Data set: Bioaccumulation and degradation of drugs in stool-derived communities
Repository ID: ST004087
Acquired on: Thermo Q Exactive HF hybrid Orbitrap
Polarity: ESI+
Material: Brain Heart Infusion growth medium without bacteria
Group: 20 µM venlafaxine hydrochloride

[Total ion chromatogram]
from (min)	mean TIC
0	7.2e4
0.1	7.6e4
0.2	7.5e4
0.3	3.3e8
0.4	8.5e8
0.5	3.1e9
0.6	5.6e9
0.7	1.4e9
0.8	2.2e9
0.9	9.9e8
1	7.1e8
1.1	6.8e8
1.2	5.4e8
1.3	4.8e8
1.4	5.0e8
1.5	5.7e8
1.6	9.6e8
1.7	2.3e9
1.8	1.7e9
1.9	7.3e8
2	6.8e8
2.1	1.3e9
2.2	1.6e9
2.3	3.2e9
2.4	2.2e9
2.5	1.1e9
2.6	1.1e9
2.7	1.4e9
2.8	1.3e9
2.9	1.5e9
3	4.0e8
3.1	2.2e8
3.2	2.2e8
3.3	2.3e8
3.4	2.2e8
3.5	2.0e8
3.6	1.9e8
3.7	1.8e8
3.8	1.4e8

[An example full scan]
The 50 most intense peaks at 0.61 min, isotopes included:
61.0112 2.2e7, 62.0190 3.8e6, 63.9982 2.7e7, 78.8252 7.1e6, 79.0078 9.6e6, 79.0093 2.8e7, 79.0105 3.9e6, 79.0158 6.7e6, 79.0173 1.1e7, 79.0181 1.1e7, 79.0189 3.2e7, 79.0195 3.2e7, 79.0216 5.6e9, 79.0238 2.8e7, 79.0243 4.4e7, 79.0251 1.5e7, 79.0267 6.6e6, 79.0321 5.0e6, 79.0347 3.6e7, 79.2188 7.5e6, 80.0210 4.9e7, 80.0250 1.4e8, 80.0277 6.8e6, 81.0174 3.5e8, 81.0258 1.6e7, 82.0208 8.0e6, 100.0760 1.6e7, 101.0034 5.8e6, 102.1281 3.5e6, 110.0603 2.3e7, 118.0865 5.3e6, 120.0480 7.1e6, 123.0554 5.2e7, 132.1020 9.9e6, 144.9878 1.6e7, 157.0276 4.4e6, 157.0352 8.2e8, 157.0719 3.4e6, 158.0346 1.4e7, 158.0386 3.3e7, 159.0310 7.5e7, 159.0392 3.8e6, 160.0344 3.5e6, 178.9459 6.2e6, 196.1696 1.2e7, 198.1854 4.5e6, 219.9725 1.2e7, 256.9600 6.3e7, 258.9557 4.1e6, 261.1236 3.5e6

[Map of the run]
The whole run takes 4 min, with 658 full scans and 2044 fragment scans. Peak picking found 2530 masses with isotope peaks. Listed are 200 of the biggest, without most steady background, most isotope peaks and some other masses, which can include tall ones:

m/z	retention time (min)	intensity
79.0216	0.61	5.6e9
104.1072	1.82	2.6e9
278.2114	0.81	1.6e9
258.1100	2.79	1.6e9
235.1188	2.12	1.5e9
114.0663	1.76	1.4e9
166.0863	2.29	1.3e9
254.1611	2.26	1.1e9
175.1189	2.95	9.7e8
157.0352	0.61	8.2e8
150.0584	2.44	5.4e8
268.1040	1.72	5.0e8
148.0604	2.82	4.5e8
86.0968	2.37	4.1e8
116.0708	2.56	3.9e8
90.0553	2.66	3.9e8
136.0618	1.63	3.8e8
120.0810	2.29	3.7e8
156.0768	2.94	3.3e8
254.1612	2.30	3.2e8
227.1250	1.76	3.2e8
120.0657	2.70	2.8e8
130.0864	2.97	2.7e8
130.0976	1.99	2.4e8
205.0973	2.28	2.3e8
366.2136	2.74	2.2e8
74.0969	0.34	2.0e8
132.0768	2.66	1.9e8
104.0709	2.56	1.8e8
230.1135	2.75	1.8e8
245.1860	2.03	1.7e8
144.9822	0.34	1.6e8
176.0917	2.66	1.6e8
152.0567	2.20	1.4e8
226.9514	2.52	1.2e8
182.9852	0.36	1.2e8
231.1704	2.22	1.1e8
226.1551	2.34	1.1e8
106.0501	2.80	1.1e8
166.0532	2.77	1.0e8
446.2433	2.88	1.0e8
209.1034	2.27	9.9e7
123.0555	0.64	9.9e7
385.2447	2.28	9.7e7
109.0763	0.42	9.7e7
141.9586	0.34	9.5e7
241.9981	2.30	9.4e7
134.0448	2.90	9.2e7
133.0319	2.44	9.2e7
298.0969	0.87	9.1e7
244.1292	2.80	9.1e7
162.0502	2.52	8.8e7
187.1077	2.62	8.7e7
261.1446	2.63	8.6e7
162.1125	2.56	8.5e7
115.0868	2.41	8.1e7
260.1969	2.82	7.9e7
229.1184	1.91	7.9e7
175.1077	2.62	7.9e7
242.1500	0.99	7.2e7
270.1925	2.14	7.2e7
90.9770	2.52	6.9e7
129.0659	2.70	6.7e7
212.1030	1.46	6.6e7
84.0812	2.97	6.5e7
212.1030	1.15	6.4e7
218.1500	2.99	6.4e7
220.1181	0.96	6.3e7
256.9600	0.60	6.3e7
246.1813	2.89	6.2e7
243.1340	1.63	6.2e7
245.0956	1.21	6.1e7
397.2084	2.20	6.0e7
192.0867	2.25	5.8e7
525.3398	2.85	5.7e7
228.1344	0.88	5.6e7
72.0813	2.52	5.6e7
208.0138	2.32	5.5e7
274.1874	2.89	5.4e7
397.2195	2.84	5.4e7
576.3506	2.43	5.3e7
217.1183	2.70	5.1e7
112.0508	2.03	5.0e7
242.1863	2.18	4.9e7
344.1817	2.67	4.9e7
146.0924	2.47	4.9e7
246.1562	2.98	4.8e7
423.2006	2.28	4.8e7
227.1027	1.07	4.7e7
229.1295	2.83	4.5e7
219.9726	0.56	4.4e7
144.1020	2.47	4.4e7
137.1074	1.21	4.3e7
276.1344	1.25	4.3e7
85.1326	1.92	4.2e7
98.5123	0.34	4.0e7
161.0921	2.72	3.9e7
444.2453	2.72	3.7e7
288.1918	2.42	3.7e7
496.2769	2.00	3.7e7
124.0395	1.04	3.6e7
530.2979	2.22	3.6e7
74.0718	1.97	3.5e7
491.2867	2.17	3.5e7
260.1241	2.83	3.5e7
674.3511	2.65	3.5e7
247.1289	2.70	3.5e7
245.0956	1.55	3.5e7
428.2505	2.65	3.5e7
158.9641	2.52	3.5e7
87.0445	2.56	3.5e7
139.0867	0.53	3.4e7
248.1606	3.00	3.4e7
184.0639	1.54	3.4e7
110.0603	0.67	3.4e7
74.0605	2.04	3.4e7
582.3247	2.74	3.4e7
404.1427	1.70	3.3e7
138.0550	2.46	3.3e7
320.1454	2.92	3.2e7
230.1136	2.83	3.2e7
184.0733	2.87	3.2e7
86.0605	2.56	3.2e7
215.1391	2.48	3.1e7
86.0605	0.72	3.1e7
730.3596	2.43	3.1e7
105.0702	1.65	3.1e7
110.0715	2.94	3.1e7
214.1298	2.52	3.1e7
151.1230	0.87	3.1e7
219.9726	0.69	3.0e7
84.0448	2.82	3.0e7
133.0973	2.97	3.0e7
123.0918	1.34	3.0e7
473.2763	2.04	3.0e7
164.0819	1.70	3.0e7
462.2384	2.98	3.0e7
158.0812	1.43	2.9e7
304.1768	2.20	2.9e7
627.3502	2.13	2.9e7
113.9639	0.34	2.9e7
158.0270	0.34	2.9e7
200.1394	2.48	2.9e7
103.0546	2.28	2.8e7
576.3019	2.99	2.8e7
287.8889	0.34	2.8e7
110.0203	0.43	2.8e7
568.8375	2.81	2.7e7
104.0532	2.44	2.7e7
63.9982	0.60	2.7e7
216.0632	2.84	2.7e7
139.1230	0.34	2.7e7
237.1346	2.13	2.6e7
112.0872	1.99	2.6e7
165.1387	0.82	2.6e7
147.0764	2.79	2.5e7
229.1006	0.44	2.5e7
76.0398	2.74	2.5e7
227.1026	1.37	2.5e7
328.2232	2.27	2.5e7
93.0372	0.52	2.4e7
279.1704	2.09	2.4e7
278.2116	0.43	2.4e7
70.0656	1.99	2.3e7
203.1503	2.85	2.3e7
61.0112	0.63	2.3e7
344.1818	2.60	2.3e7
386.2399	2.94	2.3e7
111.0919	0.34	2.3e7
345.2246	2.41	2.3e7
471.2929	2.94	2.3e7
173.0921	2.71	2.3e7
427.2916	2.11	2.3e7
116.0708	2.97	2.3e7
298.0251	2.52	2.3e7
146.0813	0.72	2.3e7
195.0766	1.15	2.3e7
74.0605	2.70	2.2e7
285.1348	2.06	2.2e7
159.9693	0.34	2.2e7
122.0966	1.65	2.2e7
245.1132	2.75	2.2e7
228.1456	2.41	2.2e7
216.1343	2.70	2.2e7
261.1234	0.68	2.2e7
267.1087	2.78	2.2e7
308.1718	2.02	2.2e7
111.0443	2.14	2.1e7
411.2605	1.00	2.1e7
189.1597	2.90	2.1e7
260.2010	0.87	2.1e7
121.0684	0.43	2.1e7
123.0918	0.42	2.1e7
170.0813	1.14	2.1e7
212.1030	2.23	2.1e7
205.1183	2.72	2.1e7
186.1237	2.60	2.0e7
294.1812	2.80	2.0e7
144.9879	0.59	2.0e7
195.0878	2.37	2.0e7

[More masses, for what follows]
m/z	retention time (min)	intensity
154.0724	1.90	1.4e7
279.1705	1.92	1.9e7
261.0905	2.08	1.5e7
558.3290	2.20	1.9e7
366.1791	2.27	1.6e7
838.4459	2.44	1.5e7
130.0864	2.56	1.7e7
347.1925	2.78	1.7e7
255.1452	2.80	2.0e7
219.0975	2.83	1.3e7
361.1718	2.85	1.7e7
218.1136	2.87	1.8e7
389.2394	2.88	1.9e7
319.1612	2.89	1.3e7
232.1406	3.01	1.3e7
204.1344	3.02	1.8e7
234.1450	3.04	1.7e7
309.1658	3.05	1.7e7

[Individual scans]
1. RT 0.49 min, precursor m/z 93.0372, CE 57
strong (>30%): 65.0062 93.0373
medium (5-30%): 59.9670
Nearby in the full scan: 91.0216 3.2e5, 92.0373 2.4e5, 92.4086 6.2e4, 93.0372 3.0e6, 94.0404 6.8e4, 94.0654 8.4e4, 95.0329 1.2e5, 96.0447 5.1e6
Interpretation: Tentatively 1-methylsulfinylethane, CCS(C)=O (C3H8OS, [M+H]+). Confidence 0.51.
Candidates for C3H8OS [M+H]+, with the chance of each:
  1-methylsulfinylethane, CCS(C)=O (0.51)
  none of these (0.49)
Peaks:
  m/z 93.0373 C3H9OS+ (precursor)
  m/z 65.0062 CH5OS+ loss of C2H4

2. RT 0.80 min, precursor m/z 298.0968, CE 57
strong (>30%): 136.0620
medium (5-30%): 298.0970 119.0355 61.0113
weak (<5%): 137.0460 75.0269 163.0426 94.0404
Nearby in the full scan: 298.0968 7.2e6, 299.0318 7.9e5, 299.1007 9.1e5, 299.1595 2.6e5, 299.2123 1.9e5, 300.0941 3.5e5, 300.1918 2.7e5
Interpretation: Neutral formula C11H15N5O3S ([M+H]+); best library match 5'-methylthioadenosine, SMILES CSCC1OC(n2cnc3c(N)ncnc32)C(O)C1O.
Peaks:
  m/z 298.0970 C11H16N5O3S+ (precursor)
  m/z 137.0460 C5H5N4O+
  m/z 136.0620 C5H6N5+ protonated adenine
  m/z 119.0355 C5H3N4+
  m/z 94.0404 C4H4N3+
  m/z 75.0269 C3H7S+
  m/z 61.0113 C2H5S+

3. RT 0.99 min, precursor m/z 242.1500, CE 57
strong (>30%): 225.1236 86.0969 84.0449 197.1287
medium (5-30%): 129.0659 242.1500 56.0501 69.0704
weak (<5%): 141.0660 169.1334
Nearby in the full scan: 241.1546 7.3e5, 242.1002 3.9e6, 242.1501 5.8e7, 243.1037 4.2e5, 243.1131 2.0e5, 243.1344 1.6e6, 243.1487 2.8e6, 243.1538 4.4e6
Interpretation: [M+H]+ of C11H19N3O3; a weak lead is CC(C)CC1NC(=O)C(CCC(N)=O)NC1=O or something close to it. Confidence 0.64.
Peaks:
  m/z 242.1500 C11H20N3O3+ (precursor)
  m/z 225.1236 C11H17N2O3+ loss of NH3
  m/z 197.1287 C10H17N2O2+ loss of CH3NO
  m/z 129.0659 C5H9N2O2+
  m/z 86.0969 C5H12N+
  m/z 84.0449 C4H6NO+
  m/z 69.0704 C5H9+
  m/z 56.0501 C3H6N+

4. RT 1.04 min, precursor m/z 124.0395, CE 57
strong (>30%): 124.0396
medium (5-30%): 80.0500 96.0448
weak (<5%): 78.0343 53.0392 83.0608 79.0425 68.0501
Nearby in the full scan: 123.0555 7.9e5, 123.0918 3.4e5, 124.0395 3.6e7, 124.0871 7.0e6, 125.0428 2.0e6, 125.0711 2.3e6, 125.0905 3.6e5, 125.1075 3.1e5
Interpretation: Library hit: nicotinic acid; C6H5NO2; [M+H]+; C(=O)(O)c1cccnc1. Ambiguous: Isonicotinic acid (O=C(O)c1ccncc1) fits too.
Peaks:
  m/z 124.0396 C6H6NO2+ (precursor)
  m/z 96.0448 C5H6NO+ loss of CO
  m/z 80.0500 C5H6N+ loss of CO2
  m/z 78.0343 C5H4N+ loss of CH2O2
  m/z 68.0501 C4H6N+ loss of C2O2
  m/z 53.0392 C4H5+ loss of C2HNO2

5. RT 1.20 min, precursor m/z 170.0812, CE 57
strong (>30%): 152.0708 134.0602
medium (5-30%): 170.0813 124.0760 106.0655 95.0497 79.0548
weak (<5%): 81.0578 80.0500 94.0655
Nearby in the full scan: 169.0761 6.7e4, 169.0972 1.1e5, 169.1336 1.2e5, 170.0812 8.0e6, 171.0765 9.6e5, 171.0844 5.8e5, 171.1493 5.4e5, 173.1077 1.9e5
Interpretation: Neutral formula C8H11NO3 ([M+H]+); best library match pyridoxine, SMILES c1nc(C)c(O)c(CO)c1CO. Isomers are not excluded.
Peaks:
  m/z 170.0813 C8H12NO3+ (precursor)
  m/z 152.0708 C8H10NO2+ loss of H2O
  m/z 134.0602 C8H8NO+ loss of 2 H2O
  m/z 124.0760 C7H10NO+ loss of CH2O2
  m/z 106.0655 C7H8N+ loss of CH2O2 + H2O
  m/z 95.0497 C6H7O+ loss of C2H5NO2
  m/z 94.0655 C6H8N+ loss of C2H4O3
  m/z 80.0500 C5H6N+ loss of C3H6O3
  m/z 79.0548 C6H7+ loss of C2H5NO3

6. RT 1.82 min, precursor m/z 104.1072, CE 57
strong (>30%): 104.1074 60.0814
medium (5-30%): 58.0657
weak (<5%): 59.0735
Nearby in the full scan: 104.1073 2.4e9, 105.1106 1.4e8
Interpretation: C5H14NO, seen as [M]+; assigned to Choline, C[N+](C)(C)CCO. Confidence 0.93.
Candidates for C5H14NO [M]+, with the chance of each:
  Choline, C[N+](C)(C)CCO (0.93)
  none of these (0.07)
Peaks:
  m/z 104.1074 C5H14NO+ (precursor)
  m/z 60.0814 C3H10N+ protonated trimethylamine
  m/z 58.0657 C3H8N+ dimethyliminium

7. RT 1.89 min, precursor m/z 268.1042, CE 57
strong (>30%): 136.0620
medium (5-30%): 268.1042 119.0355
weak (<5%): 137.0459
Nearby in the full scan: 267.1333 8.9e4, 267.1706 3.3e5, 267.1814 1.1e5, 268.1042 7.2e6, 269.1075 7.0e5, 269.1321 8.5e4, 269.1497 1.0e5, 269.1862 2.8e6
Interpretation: [M+H]+, C10H13N5O4, Nc1ncnc2c1ncn2C1OC(CO)C(O)C1O, Adenosine [level 2] No standard was run, so an isomer is possible.
Peaks:
  m/z 268.1042 C10H14N5O4+ (precursor)
  m/z 137.0459 C5H5N4O+
  m/z 136.0620 C5H6N5+ protonated adenine
  m/z 119.0355 C5H3N4+

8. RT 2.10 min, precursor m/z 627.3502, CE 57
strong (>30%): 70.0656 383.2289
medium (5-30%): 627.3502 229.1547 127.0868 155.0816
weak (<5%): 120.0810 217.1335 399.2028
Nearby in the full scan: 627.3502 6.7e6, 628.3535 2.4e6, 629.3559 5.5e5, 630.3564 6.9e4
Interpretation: [M+H]+ of C32H46N6O7; probably Isoleucine, L-prolyl-phenylalanyl-prolylglycyl-prolyl-, CCC(C)C(NC(=O)C1CCCN1C(=O)CNC(=O)C1CCCN1C(=O)C(Cc1ccccc1)NC(=O)C1CCCN1)C(=O)O or a near isomer. Confidence 0.73. Class: Polypeptides.
Peaks:
  m/z 627.3502 C32H47N6O7+ (precursor)
  m/z 383.2289 C18H31N4O5+
  m/z 229.1547 C11H21N2O3+
  m/z 155.0816 C7H11N2O2+
  m/z 127.0868 C6H11N2O+
  m/z 120.0810 C8H10N+
  m/z 70.0656 C4H8N+

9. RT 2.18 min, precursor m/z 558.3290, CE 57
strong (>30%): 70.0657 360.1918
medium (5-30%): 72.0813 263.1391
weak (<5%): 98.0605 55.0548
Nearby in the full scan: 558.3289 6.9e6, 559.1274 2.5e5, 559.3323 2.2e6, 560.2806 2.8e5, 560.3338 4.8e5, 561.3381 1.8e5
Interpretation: [M+H]+ of C29H43N5O6; probably CC(C)C(N)C(=O)NC(C(=O)N1CCCC1C(=O)N1CCCC1C(=O)NC(Cc1ccccc1)C(=O)O)C(C)C or a near isomer. Confidence 0.77.
Peaks:
  m/z 360.1918 C19H26N3O4+
  m/z 263.1391 C14H19N2O3+
  m/z 72.0813 C4H10N+
  m/z 70.0657 C4H8N+

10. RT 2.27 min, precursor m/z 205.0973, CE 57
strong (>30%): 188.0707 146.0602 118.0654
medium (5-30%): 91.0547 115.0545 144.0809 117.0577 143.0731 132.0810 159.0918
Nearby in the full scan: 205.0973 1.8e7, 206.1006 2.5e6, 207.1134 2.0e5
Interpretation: Neutral formula C11H12N2O2 ([M+H]+); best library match Tryptophan, SMILES NC(Cc1c[nH]c2ccccc12)C(=O)O. No standard was run, so an isomer is possible.
Peaks:
  m/z 188.0707 C11H10NO2+ loss of NH3
  m/z 159.0918 C10H11N2+ tryptophan immonium
  m/z 146.0602 C9H8NO+ loss of C2H5NO
  m/z 144.0809 C10H10N+ loss of CH3NO2
  m/z 143.0731 C10H9N+•
  m/z 132.0810 C9H10N+ (piece *Cc1c[nH]c2ccccc12)
  m/z 118.0654 C8H8N+ (piece *c1c[nH]c2ccccc12)
  m/z 117.0577 C8H7N+•
  m/z 115.0545 C9H7+ loss of C2H6N2O2
  m/z 91.0547 C7H7+

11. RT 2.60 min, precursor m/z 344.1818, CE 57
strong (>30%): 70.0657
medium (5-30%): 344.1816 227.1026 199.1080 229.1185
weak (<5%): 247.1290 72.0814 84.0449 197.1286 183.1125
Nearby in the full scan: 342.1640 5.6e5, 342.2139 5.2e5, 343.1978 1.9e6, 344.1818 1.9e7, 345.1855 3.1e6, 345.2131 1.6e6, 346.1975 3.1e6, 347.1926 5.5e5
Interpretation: [M+H]+ of C15H25N3O6; probably Pro-Glu-Val, CC(C)C(NC(=O)C(CCC(=O)O)NC(=O)C1CCCN1)C(=O)O or a near isomer. Confidence 0.77. Class: Carboxylic acids and derivatives.
Peaks:
  m/z 344.1816 C15H26N3O6+ (precursor)
  m/z 247.1290 C10H19N2O5+ loss of C5H7NO
  m/z 229.1185 C10H17N2O4+
  m/z 227.1026 C10H15N2O4+
  m/z 199.1080 C9H15N2O3+
  m/z 72.0814 C4H10N+
  m/z 70.0657 C4H8N+

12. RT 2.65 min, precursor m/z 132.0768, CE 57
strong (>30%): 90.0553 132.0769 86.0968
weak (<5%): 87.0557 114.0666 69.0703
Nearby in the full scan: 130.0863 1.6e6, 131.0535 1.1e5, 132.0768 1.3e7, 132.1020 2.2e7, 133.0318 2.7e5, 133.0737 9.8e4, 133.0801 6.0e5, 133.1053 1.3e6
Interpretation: Likely Creatine, CN(CC(=O)O)C(=N)N (C4H9N3O2, [M+H]+). Confidence 0.89. The spectrum may be mixed.
Candidates for C4H9N3O2 [M+H]+, with the chance of each:
  Creatine, CN(CC(=O)O)C(=N)N (0.89)
  none of these (0.11)
Peaks:
  m/z 132.0769 C4H10N3O2+ (precursor)
  m/z 90.0553 C3H8NO2+ loss of CH2N2
  m/z 87.0557 C3H7N2O+ loss of CH3NO

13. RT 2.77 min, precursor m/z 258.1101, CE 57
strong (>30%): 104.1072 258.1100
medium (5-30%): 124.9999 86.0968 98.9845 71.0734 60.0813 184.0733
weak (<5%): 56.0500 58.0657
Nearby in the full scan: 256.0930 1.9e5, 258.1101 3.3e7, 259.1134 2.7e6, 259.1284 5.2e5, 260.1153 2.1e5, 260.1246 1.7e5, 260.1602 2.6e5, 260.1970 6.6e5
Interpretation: [M+H]+, C8H20NO6P, C[N+](C)(C)CCOP(=O)([O-])OCC(O)CO, Glycero-3-phosphocholine [level 2].
Peaks:
  m/z 258.1100 C8H21NO6P+ (precursor)
  m/z 184.0733 C5H15NO4P+ loss of C3H6O2
  m/z 124.9999 C2H6O4P+
  m/z 104.1072 C5H14NO+
  m/z 98.9845 H4O4P+
  m/z 86.0968 C5H12N+
  m/z 60.0813 C3H10N+
  m/z 58.0657 C3H8N+
  m/z 56.0500 C3H6N+

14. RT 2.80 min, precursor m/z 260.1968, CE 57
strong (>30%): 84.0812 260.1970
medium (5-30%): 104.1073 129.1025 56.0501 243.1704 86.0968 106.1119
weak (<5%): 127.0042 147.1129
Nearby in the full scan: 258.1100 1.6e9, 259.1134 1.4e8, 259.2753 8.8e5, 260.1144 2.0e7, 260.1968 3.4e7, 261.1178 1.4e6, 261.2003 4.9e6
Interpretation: Formula C12H25N3O3, ion [M+H]+. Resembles H-Lys-Leu-OH (O=C(O)C(CC(C)C)NC(=O)C(N)CCCCN) but not peak for peak; possibly an isomer.
Peaks:
  m/z 260.1970 C12H26N3O3+ (precursor)
  m/z 243.1704 C12H23N2O3+ loss of NH3
  m/z 147.1129 C6H15N2O2+
  m/z 129.1025 C6H13N2O+
  m/z 86.0968 C5H12N+
  m/z 84.0812 C5H10N+
  m/z 56.0501 C3H6N+

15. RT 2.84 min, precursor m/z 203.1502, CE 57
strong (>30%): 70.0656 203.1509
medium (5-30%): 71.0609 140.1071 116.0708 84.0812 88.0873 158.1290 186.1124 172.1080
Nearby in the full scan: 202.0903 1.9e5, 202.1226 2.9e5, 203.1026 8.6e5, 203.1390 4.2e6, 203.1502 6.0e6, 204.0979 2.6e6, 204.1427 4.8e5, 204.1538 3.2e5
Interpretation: C8H18N4O2, [M+H]+: Symmetric dimethylarginine or an isomer (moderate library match). CN=C(NC)NCCCC(N)C(=O)O Ambiguous: N,N-dimethylarginine (CN(C)C(=N)NCCCC(N)C(=O)O) fits too.
Peaks:
  m/z 203.1509 C8H19N4O2+ (precursor)
  m/z 172.1080 C7H14N3O2+ loss of CH5N
  m/z 158.1290 C7H16N3O+ loss of CH3NO
  m/z 116.0708 C5H10NO2+ loss of C3H9N3
  m/z 88.0873 C3H10N3+
  m/z 71.0609 C3H7N2+
  m/z 70.0656 C4H8N+

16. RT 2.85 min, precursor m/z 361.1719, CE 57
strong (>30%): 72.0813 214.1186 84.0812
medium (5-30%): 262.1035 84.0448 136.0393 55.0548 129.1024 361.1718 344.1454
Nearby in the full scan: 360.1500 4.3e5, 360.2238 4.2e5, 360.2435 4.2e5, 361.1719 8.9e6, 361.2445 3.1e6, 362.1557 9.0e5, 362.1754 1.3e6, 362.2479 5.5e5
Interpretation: [M+H]+ of C14H24N4O7; a weak lead is Val-Asn-Glu, CC(C)C(N)C(=O)NC(CC(N)=O)C(=O)NC(CCC(=O)O)C(=O)O or something close to it. Confidence 0.59.
Peaks:
  m/z 361.1718 C14H25N4O7+ (precursor)
  m/z 344.1454 C14H22N3O7+ loss of NH3
  m/z 262.1035 C9H16N3O6+ loss of C5H9NO
  m/z 214.1186 C9H16N3O3+
  m/z 136.0393 C7H6NO2+
  m/z 129.1024 C6H13N2O+
  m/z 84.0812 C5H10N+
  m/z 84.0448 C4H6NO+
  m/z 72.0813 C4H10N+
  m/z 55.0548 C4H7+

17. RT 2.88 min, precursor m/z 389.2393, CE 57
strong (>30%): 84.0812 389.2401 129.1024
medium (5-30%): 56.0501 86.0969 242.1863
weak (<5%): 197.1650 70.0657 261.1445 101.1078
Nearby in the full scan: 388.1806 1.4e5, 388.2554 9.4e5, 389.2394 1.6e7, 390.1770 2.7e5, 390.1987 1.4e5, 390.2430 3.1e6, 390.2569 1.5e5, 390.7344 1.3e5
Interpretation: [M+H]+ of C17H32N4O6; a weak lead is Lys-Ile-Glu, CCC(C)C(NC(=O)C(N)CCCCN)C(=O)NC(CCC(=O)O)C(=O)O or something close to it. Confidence 0.51.
Candidates for C17H32N4O6 [M+H]+, with the chance of each:
  Lys-Ile-Glu, CCC(C)C(NC(=O)C(N)CCCCN)C(=O)NC(CCC(=O)O)C(=O)O (0.30)
  Lys-Leu-Glu, CC(C)CC(NC(=O)C(N)CCCCN)C(=O)NC(CCC(=O)O)C(=O)O (0.11)
  none of these (0.59)
Peaks:
  m/z 389.2401 C17H33N4O6+ (precursor)
  m/z 242.1863 C12H24N3O2+
  m/z 197.1650 C11H21N2O+
  m/z 129.1024 C6H13N2O+
  m/z 86.0969 C5H12N+
  m/z 84.0812 C5H10N+
  m/z 56.0501 C3H6N+

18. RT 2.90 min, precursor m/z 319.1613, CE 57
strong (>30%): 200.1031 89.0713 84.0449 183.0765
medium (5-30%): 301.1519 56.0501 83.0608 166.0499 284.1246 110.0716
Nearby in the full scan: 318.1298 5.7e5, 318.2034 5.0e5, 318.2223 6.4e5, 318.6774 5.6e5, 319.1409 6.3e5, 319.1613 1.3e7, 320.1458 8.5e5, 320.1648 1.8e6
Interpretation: [M+H]+ of C12H22N4O6; a weak lead is Ala-Gln-Thr, CC(N)C(=O)NC(CCC(N)=O)C(=O)NC(C(=O)O)C(C)O or something close to it. Confidence 0.52.
Candidates for C12H22N4O6 [M+H]+, with the chance of each:
  Ala-Gln-Thr, CC(N)C(=O)NC(CCC(N)=O)C(=O)NC(C(=O)O)C(C)O (0.37)
  none of these (0.63)
Peaks:
  m/z 301.1519 C12H21N4O5+ loss of H2O
  m/z 284.1246 C12H18N3O5+ loss of H2O + NH3
  m/z 200.1031 C8H14N3O3+
  m/z 183.0765 C8H11N2O3+
  m/z 166.0499 C8H8NO3+
  m/z 110.0716 C5H8N3+
  m/z 89.0713 C3H9N2O+
  m/z 84.0449 C4H6NO+
  m/z 83.0608 C4H7N2+
  m/z 56.0501 C3H6N+

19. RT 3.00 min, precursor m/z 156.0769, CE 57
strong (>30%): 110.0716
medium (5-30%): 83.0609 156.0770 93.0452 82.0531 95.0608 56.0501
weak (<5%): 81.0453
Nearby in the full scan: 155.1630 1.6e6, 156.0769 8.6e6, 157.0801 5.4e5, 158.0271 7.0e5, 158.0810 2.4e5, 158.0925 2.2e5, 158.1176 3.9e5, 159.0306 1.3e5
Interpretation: [M+H]+ of histidine (C6H9N3O2); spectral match. NC(Cc1cnc[nH]1)C(=O)O.
Peaks:
  m/z 156.0770 C6H10N3O2+ (precursor)
  m/z 110.0716 C5H8N3+ histidine immonium
  m/z 95.0608 C5H7N2+ loss of CH3NO2
  m/z 93.0452 C5H5N2+ loss of CH5NO2
  m/z 83.0609 C4H7N2+ (piece *Cc1cnc[nH]1)
  m/z 81.0453 C4H5N2+ (piece *Cc1cnc[nH]1)
  m/z 56.0501 C3H6N+

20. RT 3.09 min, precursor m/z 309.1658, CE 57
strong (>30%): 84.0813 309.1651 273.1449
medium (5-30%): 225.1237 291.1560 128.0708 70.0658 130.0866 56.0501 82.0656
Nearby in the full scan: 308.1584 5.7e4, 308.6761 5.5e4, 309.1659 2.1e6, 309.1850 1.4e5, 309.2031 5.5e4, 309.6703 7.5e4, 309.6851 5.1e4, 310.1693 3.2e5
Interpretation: Level 3: C12H24N2O7 | [M+H]+ | fructosyl-lysine or isomer | NC(CCCCNCC(=O)C(O)C(O)C(O)CO)C(=O)O.
Peaks:
  m/z 309.1651 C12H25N2O7+ (precursor)
  m/z 291.1560 C12H23N2O6+ loss of H2O
  m/z 273.1449 C12H21N2O5+ loss of 2 H2O
  m/z 225.1237 C11H17N2O3+
  m/z 130.0866 C6H12NO2+
  m/z 128.0708 C6H10NO2+
  m/z 84.0813 C5H10N+
  m/z 82.0656 C5H8N+
  m/z 70.0658 C4H8N+
  m/z 56.0501 C3H6N+

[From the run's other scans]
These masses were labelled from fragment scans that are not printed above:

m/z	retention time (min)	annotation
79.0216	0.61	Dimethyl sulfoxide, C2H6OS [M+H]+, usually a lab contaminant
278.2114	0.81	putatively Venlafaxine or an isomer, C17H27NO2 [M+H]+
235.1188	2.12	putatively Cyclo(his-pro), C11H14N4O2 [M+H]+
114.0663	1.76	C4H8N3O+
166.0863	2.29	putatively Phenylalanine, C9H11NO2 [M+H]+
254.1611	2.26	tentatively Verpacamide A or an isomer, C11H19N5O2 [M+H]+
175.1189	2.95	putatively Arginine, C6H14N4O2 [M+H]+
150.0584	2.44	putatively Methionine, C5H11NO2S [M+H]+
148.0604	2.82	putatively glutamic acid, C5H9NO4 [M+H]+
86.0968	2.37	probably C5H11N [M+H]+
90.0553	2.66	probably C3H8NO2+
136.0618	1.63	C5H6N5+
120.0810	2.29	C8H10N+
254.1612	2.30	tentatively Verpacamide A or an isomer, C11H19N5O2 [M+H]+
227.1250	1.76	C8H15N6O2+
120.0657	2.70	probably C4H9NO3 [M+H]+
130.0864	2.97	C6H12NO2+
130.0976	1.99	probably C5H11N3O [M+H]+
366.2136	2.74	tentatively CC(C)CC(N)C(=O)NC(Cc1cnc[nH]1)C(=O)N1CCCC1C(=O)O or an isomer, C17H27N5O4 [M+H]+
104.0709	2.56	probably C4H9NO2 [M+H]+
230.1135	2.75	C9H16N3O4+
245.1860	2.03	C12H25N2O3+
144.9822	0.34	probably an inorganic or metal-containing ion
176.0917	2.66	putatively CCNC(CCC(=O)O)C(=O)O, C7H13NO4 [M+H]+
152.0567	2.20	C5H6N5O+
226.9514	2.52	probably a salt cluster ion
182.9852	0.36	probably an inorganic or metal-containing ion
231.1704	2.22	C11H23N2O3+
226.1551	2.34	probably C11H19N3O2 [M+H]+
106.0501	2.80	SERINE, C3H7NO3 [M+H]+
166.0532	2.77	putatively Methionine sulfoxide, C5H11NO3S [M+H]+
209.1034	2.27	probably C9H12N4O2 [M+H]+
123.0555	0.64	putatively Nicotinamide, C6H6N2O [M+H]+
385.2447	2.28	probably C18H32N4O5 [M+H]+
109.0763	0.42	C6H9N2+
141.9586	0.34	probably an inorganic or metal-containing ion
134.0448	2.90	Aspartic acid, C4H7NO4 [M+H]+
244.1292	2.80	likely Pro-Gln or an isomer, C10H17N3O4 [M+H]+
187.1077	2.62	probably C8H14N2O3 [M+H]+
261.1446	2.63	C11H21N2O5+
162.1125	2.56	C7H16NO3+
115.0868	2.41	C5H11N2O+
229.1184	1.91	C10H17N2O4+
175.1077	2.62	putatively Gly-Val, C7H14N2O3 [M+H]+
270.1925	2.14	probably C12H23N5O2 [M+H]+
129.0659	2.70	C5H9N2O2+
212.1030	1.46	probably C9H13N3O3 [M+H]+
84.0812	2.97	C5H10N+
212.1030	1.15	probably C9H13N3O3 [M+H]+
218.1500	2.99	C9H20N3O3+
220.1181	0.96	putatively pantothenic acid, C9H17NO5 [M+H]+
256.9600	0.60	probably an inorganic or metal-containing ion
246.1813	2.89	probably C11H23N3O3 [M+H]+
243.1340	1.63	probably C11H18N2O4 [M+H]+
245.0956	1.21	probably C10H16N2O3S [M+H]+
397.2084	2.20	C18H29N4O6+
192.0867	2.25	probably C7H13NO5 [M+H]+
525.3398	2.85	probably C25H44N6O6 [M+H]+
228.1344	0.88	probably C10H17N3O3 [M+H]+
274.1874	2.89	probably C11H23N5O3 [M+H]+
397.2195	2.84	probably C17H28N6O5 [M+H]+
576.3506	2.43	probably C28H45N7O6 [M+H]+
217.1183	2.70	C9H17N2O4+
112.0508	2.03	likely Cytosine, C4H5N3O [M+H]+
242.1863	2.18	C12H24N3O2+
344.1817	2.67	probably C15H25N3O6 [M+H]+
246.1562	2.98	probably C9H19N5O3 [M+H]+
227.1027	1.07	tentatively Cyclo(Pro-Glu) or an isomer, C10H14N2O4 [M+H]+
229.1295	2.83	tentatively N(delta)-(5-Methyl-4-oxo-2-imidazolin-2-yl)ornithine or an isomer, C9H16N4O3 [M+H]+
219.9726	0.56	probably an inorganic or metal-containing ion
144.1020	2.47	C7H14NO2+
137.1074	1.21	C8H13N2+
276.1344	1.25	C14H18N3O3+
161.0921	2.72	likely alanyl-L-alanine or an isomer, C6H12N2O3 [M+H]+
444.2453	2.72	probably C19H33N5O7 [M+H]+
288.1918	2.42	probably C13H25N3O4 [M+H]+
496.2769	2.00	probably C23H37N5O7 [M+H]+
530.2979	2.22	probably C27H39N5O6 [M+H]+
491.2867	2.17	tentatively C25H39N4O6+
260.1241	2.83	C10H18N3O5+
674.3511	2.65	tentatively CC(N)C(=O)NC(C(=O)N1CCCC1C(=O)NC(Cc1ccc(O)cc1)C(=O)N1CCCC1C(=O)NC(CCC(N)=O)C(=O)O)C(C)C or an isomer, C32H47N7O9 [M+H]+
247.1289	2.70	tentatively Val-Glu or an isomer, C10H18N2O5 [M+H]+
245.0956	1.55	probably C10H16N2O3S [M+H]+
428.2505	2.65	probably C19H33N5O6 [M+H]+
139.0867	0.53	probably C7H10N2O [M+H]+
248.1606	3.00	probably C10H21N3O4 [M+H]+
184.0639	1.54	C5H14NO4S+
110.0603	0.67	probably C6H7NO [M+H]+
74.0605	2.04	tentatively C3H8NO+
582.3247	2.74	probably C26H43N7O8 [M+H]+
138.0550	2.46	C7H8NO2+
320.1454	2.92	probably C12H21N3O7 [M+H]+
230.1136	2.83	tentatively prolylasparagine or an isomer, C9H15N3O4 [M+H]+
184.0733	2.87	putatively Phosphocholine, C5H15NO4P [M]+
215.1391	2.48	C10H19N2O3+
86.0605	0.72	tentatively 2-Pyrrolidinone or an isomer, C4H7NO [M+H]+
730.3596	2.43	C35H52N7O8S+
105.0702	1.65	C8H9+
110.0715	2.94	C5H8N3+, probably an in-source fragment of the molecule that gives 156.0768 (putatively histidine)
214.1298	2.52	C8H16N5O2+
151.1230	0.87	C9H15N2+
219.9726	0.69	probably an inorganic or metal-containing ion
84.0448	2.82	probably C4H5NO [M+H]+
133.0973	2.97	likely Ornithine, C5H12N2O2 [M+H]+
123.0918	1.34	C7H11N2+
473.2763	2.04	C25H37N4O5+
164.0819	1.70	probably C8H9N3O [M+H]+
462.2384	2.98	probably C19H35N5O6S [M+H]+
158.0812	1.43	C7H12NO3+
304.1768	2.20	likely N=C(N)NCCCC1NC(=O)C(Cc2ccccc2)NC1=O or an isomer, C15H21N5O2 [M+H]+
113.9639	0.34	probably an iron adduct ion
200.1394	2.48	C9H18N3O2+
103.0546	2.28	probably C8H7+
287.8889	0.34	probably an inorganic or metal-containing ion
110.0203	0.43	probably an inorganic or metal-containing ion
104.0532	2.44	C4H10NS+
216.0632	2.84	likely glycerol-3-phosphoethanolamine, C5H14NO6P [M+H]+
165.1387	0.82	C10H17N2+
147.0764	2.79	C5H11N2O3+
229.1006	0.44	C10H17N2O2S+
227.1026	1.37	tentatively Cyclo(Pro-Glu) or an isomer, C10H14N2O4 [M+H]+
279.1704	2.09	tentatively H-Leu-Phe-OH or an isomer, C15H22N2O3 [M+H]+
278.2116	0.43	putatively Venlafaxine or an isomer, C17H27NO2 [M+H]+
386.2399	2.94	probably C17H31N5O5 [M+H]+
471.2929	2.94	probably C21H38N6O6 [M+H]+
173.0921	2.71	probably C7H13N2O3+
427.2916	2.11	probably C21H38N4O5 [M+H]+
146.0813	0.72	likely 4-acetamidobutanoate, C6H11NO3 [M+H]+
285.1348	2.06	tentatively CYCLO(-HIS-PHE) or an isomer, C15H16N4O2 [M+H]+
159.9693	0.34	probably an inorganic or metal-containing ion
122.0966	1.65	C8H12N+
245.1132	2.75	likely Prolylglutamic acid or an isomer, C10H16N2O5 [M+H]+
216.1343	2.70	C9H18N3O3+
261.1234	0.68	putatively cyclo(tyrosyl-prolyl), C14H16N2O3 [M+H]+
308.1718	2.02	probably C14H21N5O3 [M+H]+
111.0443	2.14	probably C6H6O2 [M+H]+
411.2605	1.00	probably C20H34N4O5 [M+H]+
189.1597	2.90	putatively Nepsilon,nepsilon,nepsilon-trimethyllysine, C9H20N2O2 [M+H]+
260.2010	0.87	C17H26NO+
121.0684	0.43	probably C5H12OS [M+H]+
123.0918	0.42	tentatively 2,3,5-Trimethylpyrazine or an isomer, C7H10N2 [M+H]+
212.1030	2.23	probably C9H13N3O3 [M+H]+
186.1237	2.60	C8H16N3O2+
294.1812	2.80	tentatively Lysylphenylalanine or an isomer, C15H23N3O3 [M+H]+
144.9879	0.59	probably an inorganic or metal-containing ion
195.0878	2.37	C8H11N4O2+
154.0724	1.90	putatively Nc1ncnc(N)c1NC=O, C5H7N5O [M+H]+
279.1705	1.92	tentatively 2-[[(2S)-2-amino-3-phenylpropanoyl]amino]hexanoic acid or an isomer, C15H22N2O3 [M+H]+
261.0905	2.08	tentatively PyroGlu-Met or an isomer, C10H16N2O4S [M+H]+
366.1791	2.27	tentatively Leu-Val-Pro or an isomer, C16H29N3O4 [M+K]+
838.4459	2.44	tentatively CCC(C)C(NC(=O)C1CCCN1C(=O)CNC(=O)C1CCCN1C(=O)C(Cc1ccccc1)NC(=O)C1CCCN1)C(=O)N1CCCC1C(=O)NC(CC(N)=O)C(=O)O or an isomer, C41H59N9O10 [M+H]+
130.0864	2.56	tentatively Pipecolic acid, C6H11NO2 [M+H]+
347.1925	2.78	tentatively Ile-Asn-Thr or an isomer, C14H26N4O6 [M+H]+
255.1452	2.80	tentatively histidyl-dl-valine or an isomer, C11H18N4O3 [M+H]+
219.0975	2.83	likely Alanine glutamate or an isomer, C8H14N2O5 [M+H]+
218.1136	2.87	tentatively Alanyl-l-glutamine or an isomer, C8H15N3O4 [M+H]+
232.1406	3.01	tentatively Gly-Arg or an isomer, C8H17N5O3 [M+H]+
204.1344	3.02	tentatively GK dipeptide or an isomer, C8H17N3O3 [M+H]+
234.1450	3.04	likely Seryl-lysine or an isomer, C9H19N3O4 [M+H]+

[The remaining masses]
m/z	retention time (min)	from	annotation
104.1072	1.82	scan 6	Choline, C5H14NO [M]+
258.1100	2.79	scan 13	putatively Glycero-3-phosphocholine, C8H20NO6P [M+H]+
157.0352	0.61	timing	probably [2M+H]+ of the molecule that gives 79.0216 (Dimethyl sulfoxide), usually a lab contaminant
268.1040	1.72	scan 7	putatively Adenosine, C10H13N5O4 [M+H]+
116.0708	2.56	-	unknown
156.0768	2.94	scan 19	putatively histidine, C6H9N3O2 [M+H]+
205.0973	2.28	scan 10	putatively Tryptophan, C11H12N2O2 [M+H]+
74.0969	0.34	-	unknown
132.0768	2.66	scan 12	likely Creatine, C4H9N3O2 [M+H]+ (the spectrum may be mixed)
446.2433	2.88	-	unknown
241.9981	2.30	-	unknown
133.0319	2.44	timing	probably [M+H-NH3]+ of the molecule that gives 150.0584 (putatively Methionine)
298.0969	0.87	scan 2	putatively 5'-methylthioadenosine, C11H15N5O3S [M+H]+
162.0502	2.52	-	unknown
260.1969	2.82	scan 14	tentatively H-Lys-Leu-OH or an isomer, C12H25N3O3 [M+H]+
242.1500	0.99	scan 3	tentatively CC(C)CC1NC(=O)C(CCC(N)=O)NC1=O or an isomer, C11H19N3O3 [M+H]+
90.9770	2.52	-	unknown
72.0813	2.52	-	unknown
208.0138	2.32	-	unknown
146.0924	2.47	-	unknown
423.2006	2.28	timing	probably [M+K]+ of the molecule that gives 385.2447 (C18H32N4O5)
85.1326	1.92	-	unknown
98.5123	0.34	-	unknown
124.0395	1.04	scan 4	putatively nicotinic acid or an isomer, C6H5NO2 [M+H]+
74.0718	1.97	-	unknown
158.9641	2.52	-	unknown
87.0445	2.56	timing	probably [M+H-NH3]+ of the molecule that gives 104.0709 (C4H9NO2)
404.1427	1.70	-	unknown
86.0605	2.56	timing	probably [M+H-H2O]+ of the molecule that gives 104.0709 (C4H9NO2)
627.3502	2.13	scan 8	likely Isoleucine, L-prolyl-phenylalanyl-prolylglycyl-prolyl- or an isomer, C32H46N6O7 [M+H]+
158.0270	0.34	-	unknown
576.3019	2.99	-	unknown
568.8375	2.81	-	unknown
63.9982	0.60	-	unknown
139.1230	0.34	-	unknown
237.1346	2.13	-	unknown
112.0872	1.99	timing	probably [M+H-H2O]+ of the molecule that gives 130.0976 (C5H11N3O)
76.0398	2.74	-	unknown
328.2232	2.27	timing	probably [M+H]+ of the molecule that gives 366.1791 (tentatively Leu-Val-Pro or an isomer)
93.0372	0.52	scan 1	tentatively 1-methylsulfinylethane, C3H8OS [M+H]+
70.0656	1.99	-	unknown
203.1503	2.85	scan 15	tentatively Symmetric dimethylarginine or an isomer, C8H18N4O2 [M+H]+
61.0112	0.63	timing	probably [M+H-H2O]+ of the molecule that gives 79.0216 (Dimethyl sulfoxide), usually a lab contaminant
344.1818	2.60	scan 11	likely Pro-Glu-Val or an isomer, C15H25N3O6 [M+H]+
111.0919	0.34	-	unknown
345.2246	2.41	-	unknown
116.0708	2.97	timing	probably [M+H-NH3]+ of the molecule that gives 133.0973 (likely Ornithine)
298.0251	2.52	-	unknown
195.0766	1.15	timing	probably [M+H-NH3]+ of the molecule that gives 212.1030 (C9H13N3O3)
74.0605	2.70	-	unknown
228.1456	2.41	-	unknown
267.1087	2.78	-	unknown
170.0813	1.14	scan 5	putatively pyridoxine, C8H11NO3 [M+H]+
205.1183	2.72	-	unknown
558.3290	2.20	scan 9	likely CC(C)C(N)C(=O)NC(C(=O)N1CCCC1C(=O)N1CCCC1C(=O)NC(Cc1ccccc1)C(=O)O)C(C)C or an isomer, C29H43N5O6 [M+H]+
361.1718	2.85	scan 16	tentatively Val-Asn-Glu or an isomer, C14H24N4O7 [M+H]+
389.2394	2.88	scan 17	tentatively Lys-Ile-Glu or an isomer, C17H32N4O6 [M+H]+
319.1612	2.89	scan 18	tentatively Ala-Gln-Thr or an isomer, C12H22N4O6 [M+H]+
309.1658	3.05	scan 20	tentatively fructosyl-lysine or an isomer, C12H24N2O7 [M+H]+

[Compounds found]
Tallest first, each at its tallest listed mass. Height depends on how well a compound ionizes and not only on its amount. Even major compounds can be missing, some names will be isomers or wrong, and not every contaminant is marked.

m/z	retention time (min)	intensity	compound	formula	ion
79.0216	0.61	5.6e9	Dimethyl sulfoxide, usually a lab contaminant	C2H6OS	[M+H]+
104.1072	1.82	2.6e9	Choline	C5H14NO	[M]+
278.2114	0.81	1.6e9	putatively Venlafaxine or an isomer	C17H27NO2	[M+H]+
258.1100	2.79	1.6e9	putatively Glycero-3-phosphocholine	C8H20NO6P	[M+H]+
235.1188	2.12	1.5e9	putatively Cyclo(his-pro)	C11H14N4O2	[M+H]+
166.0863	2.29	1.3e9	putatively Phenylalanine	C9H11NO2	[M+H]+
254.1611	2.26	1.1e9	tentatively Verpacamide A or an isomer	C11H19N5O2	[M+H]+
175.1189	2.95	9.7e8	putatively Arginine	C6H14N4O2	[M+H]+
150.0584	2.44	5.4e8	putatively Methionine	C5H11NO2S	[M+H]+
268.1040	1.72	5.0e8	putatively Adenosine	C10H13N5O4	[M+H]+
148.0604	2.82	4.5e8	putatively glutamic acid	C5H9NO4	[M+H]+
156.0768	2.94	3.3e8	putatively histidine	C6H9N3O2	[M+H]+
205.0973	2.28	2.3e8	putatively Tryptophan	C11H12N2O2	[M+H]+
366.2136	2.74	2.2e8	tentatively CC(C)CC(N)C(=O)NC(Cc1cnc[nH]1)C(=O)N1CCCC1C(=O)O or an isomer	C17H27N5O4	[M+H]+
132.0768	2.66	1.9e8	likely Creatine (the spectrum may be mixed)	C4H9N3O2	[M+H]+
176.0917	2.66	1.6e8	putatively CCNC(CCC(=O)O)C(=O)O	C7H13NO4	[M+H]+
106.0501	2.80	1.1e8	SERINE	C3H7NO3	[M+H]+
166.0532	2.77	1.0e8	putatively Methionine sulfoxide	C5H11NO3S	[M+H]+
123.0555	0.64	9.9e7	putatively Nicotinamide	C6H6N2O	[M+H]+
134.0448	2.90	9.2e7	Aspartic acid	C4H7NO4	[M+H]+
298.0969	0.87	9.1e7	putatively 5'-methylthioadenosine	C11H15N5O3S	[M+H]+
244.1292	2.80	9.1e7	likely Pro-Gln or an isomer	C10H17N3O4	[M+H]+
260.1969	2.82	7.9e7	tentatively H-Lys-Leu-OH or an isomer	C12H25N3O3	[M+H]+
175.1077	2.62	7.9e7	putatively Gly-Val	C7H14N2O3	[M+H]+
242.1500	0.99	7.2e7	tentatively CC(C)CC1NC(=O)C(CCC(N)=O)NC1=O or an isomer	C11H19N3O3	[M+H]+
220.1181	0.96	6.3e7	putatively pantothenic acid	C9H17NO5	[M+H]+
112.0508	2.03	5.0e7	likely Cytosine	C4H5N3O	[M+H]+
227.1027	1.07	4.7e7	tentatively Cyclo(Pro-Glu) or an isomer	C10H14N2O4	[M+H]+
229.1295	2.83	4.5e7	tentatively N(delta)-(5-Methyl-4-oxo-2-imidazolin-2-yl)ornithine or an isomer	C9H16N4O3	[M+H]+
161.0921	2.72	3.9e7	likely alanyl-L-alanine or an isomer	C6H12N2O3	[M+H]+
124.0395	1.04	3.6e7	putatively nicotinic acid or an isomer	C6H5NO2	[M+H]+
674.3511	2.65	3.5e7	tentatively CC(N)C(=O)NC(C(=O)N1CCCC1C(=O)NC(Cc1ccc(O)cc1)C(=O)N1CCCC1C(=O)NC(CCC(N)=O)C(=O)O)C(C)C or an isomer	C32H47N7O9	[M+H]+
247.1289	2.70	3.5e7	tentatively Val-Glu or an isomer	C10H18N2O5	[M+H]+
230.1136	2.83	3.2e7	tentatively prolylasparagine or an isomer	C9H15N3O4	[M+H]+
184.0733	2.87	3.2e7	putatively Phosphocholine	C5H15NO4P	[M]+
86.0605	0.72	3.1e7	tentatively 2-Pyrrolidinone or an isomer	C4H7NO	[M+H]+
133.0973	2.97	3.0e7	likely Ornithine	C5H12N2O2	[M+H]+
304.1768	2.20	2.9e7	likely N=C(N)NCCCC1NC(=O)C(Cc2ccccc2)NC1=O or an isomer	C15H21N5O2	[M+H]+
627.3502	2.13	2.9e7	likely Isoleucine, L-prolyl-phenylalanyl-prolylglycyl-prolyl- or an isomer	C32H46N6O7	[M+H]+
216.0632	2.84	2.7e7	likely glycerol-3-phosphoethanolamine	C5H14NO6P	[M+H]+
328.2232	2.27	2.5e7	tentatively Leu-Val-Pro or an isomer	C16H29N3O4	probably [M+H]+
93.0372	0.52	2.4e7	tentatively 1-methylsulfinylethane	C3H8OS	[M+H]+
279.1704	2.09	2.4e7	tentatively H-Leu-Phe-OH or an isomer	C15H22N2O3	[M+H]+
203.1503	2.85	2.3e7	tentatively Symmetric dimethylarginine or an isomer	C8H18N4O2	[M+H]+
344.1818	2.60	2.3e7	likely Pro-Glu-Val or an isomer	C15H25N3O6	[M+H]+
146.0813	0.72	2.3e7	likely 4-acetamidobutanoate	C6H11NO3	[M+H]+
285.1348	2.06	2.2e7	tentatively CYCLO(-HIS-PHE) or an isomer	C15H16N4O2	[M+H]+
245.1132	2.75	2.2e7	likely Prolylglutamic acid or an isomer	C10H16N2O5	[M+H]+
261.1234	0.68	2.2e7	putatively cyclo(tyrosyl-prolyl)	C14H16N2O3	[M+H]+
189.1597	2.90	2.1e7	putatively Nepsilon,nepsilon,nepsilon-trimethyllysine	C9H20N2O2	[M+H]+
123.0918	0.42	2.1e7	tentatively 2,3,5-Trimethylpyrazine or an isomer	C7H10N2	[M+H]+
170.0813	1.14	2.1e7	putatively pyridoxine	C8H11NO3	[M+H]+
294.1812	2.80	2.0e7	tentatively Lysylphenylalanine or an isomer	C15H23N3O3	[M+H]+
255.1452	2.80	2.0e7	tentatively histidyl-dl-valine or an isomer	C11H18N4O3	[M+H]+
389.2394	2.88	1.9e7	tentatively Lys-Ile-Glu or an isomer	C17H32N4O6	[M+H]+
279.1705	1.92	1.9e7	tentatively 2-[[(2S)-2-amino-3-phenylpropanoyl]amino]hexanoic acid or an isomer	C15H22N2O3	[M+H]+
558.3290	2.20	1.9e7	likely CC(C)C(N)C(=O)NC(C(=O)N1CCCC1C(=O)N1CCCC1C(=O)NC(Cc1ccccc1)C(=O)O)C(C)C or an isomer	C29H43N5O6	[M+H]+
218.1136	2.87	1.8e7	tentatively Alanyl-l-glutamine or an isomer	C8H15N3O4	[M+H]+
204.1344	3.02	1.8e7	tentatively GK dipeptide or an isomer	C8H17N3O3	[M+H]+
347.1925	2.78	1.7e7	tentatively Ile-Asn-Thr or an isomer	C14H26N4O6	[M+H]+
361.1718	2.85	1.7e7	tentatively Val-Asn-Glu or an isomer	C14H24N4O7	[M+H]+
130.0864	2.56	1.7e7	tentatively Pipecolic acid	C6H11NO2	[M+H]+
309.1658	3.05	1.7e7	tentatively fructosyl-lysine or an isomer	C12H24N2O7	[M+H]+
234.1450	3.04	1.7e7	likely Seryl-lysine or an isomer	C9H19N3O4	[M+H]+
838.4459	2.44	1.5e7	tentatively CCC(C)C(NC(=O)C1CCCN1C(=O)CNC(=O)C1CCCN1C(=O)C(Cc1ccccc1)NC(=O)C1CCCN1)C(=O)N1CCCC1C(=O)NC(CC(N)=O)C(=O)O or an isomer	C41H59N9O10	[M+H]+
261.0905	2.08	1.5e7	tentatively PyroGlu-Met or an isomer	C10H16N2O4S	[M+H]+
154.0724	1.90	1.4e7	putatively Nc1ncnc(N)c1NC=O	C5H7N5O	[M+H]+
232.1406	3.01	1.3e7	tentatively Gly-Arg or an isomer	C8H17N5O3	[M+H]+
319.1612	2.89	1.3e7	tentatively Ala-Gln-Thr or an isomer	C12H22N4O6	[M+H]+
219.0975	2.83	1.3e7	likely Alanine glutamate or an isomer	C8H14N2O5	[M+H]+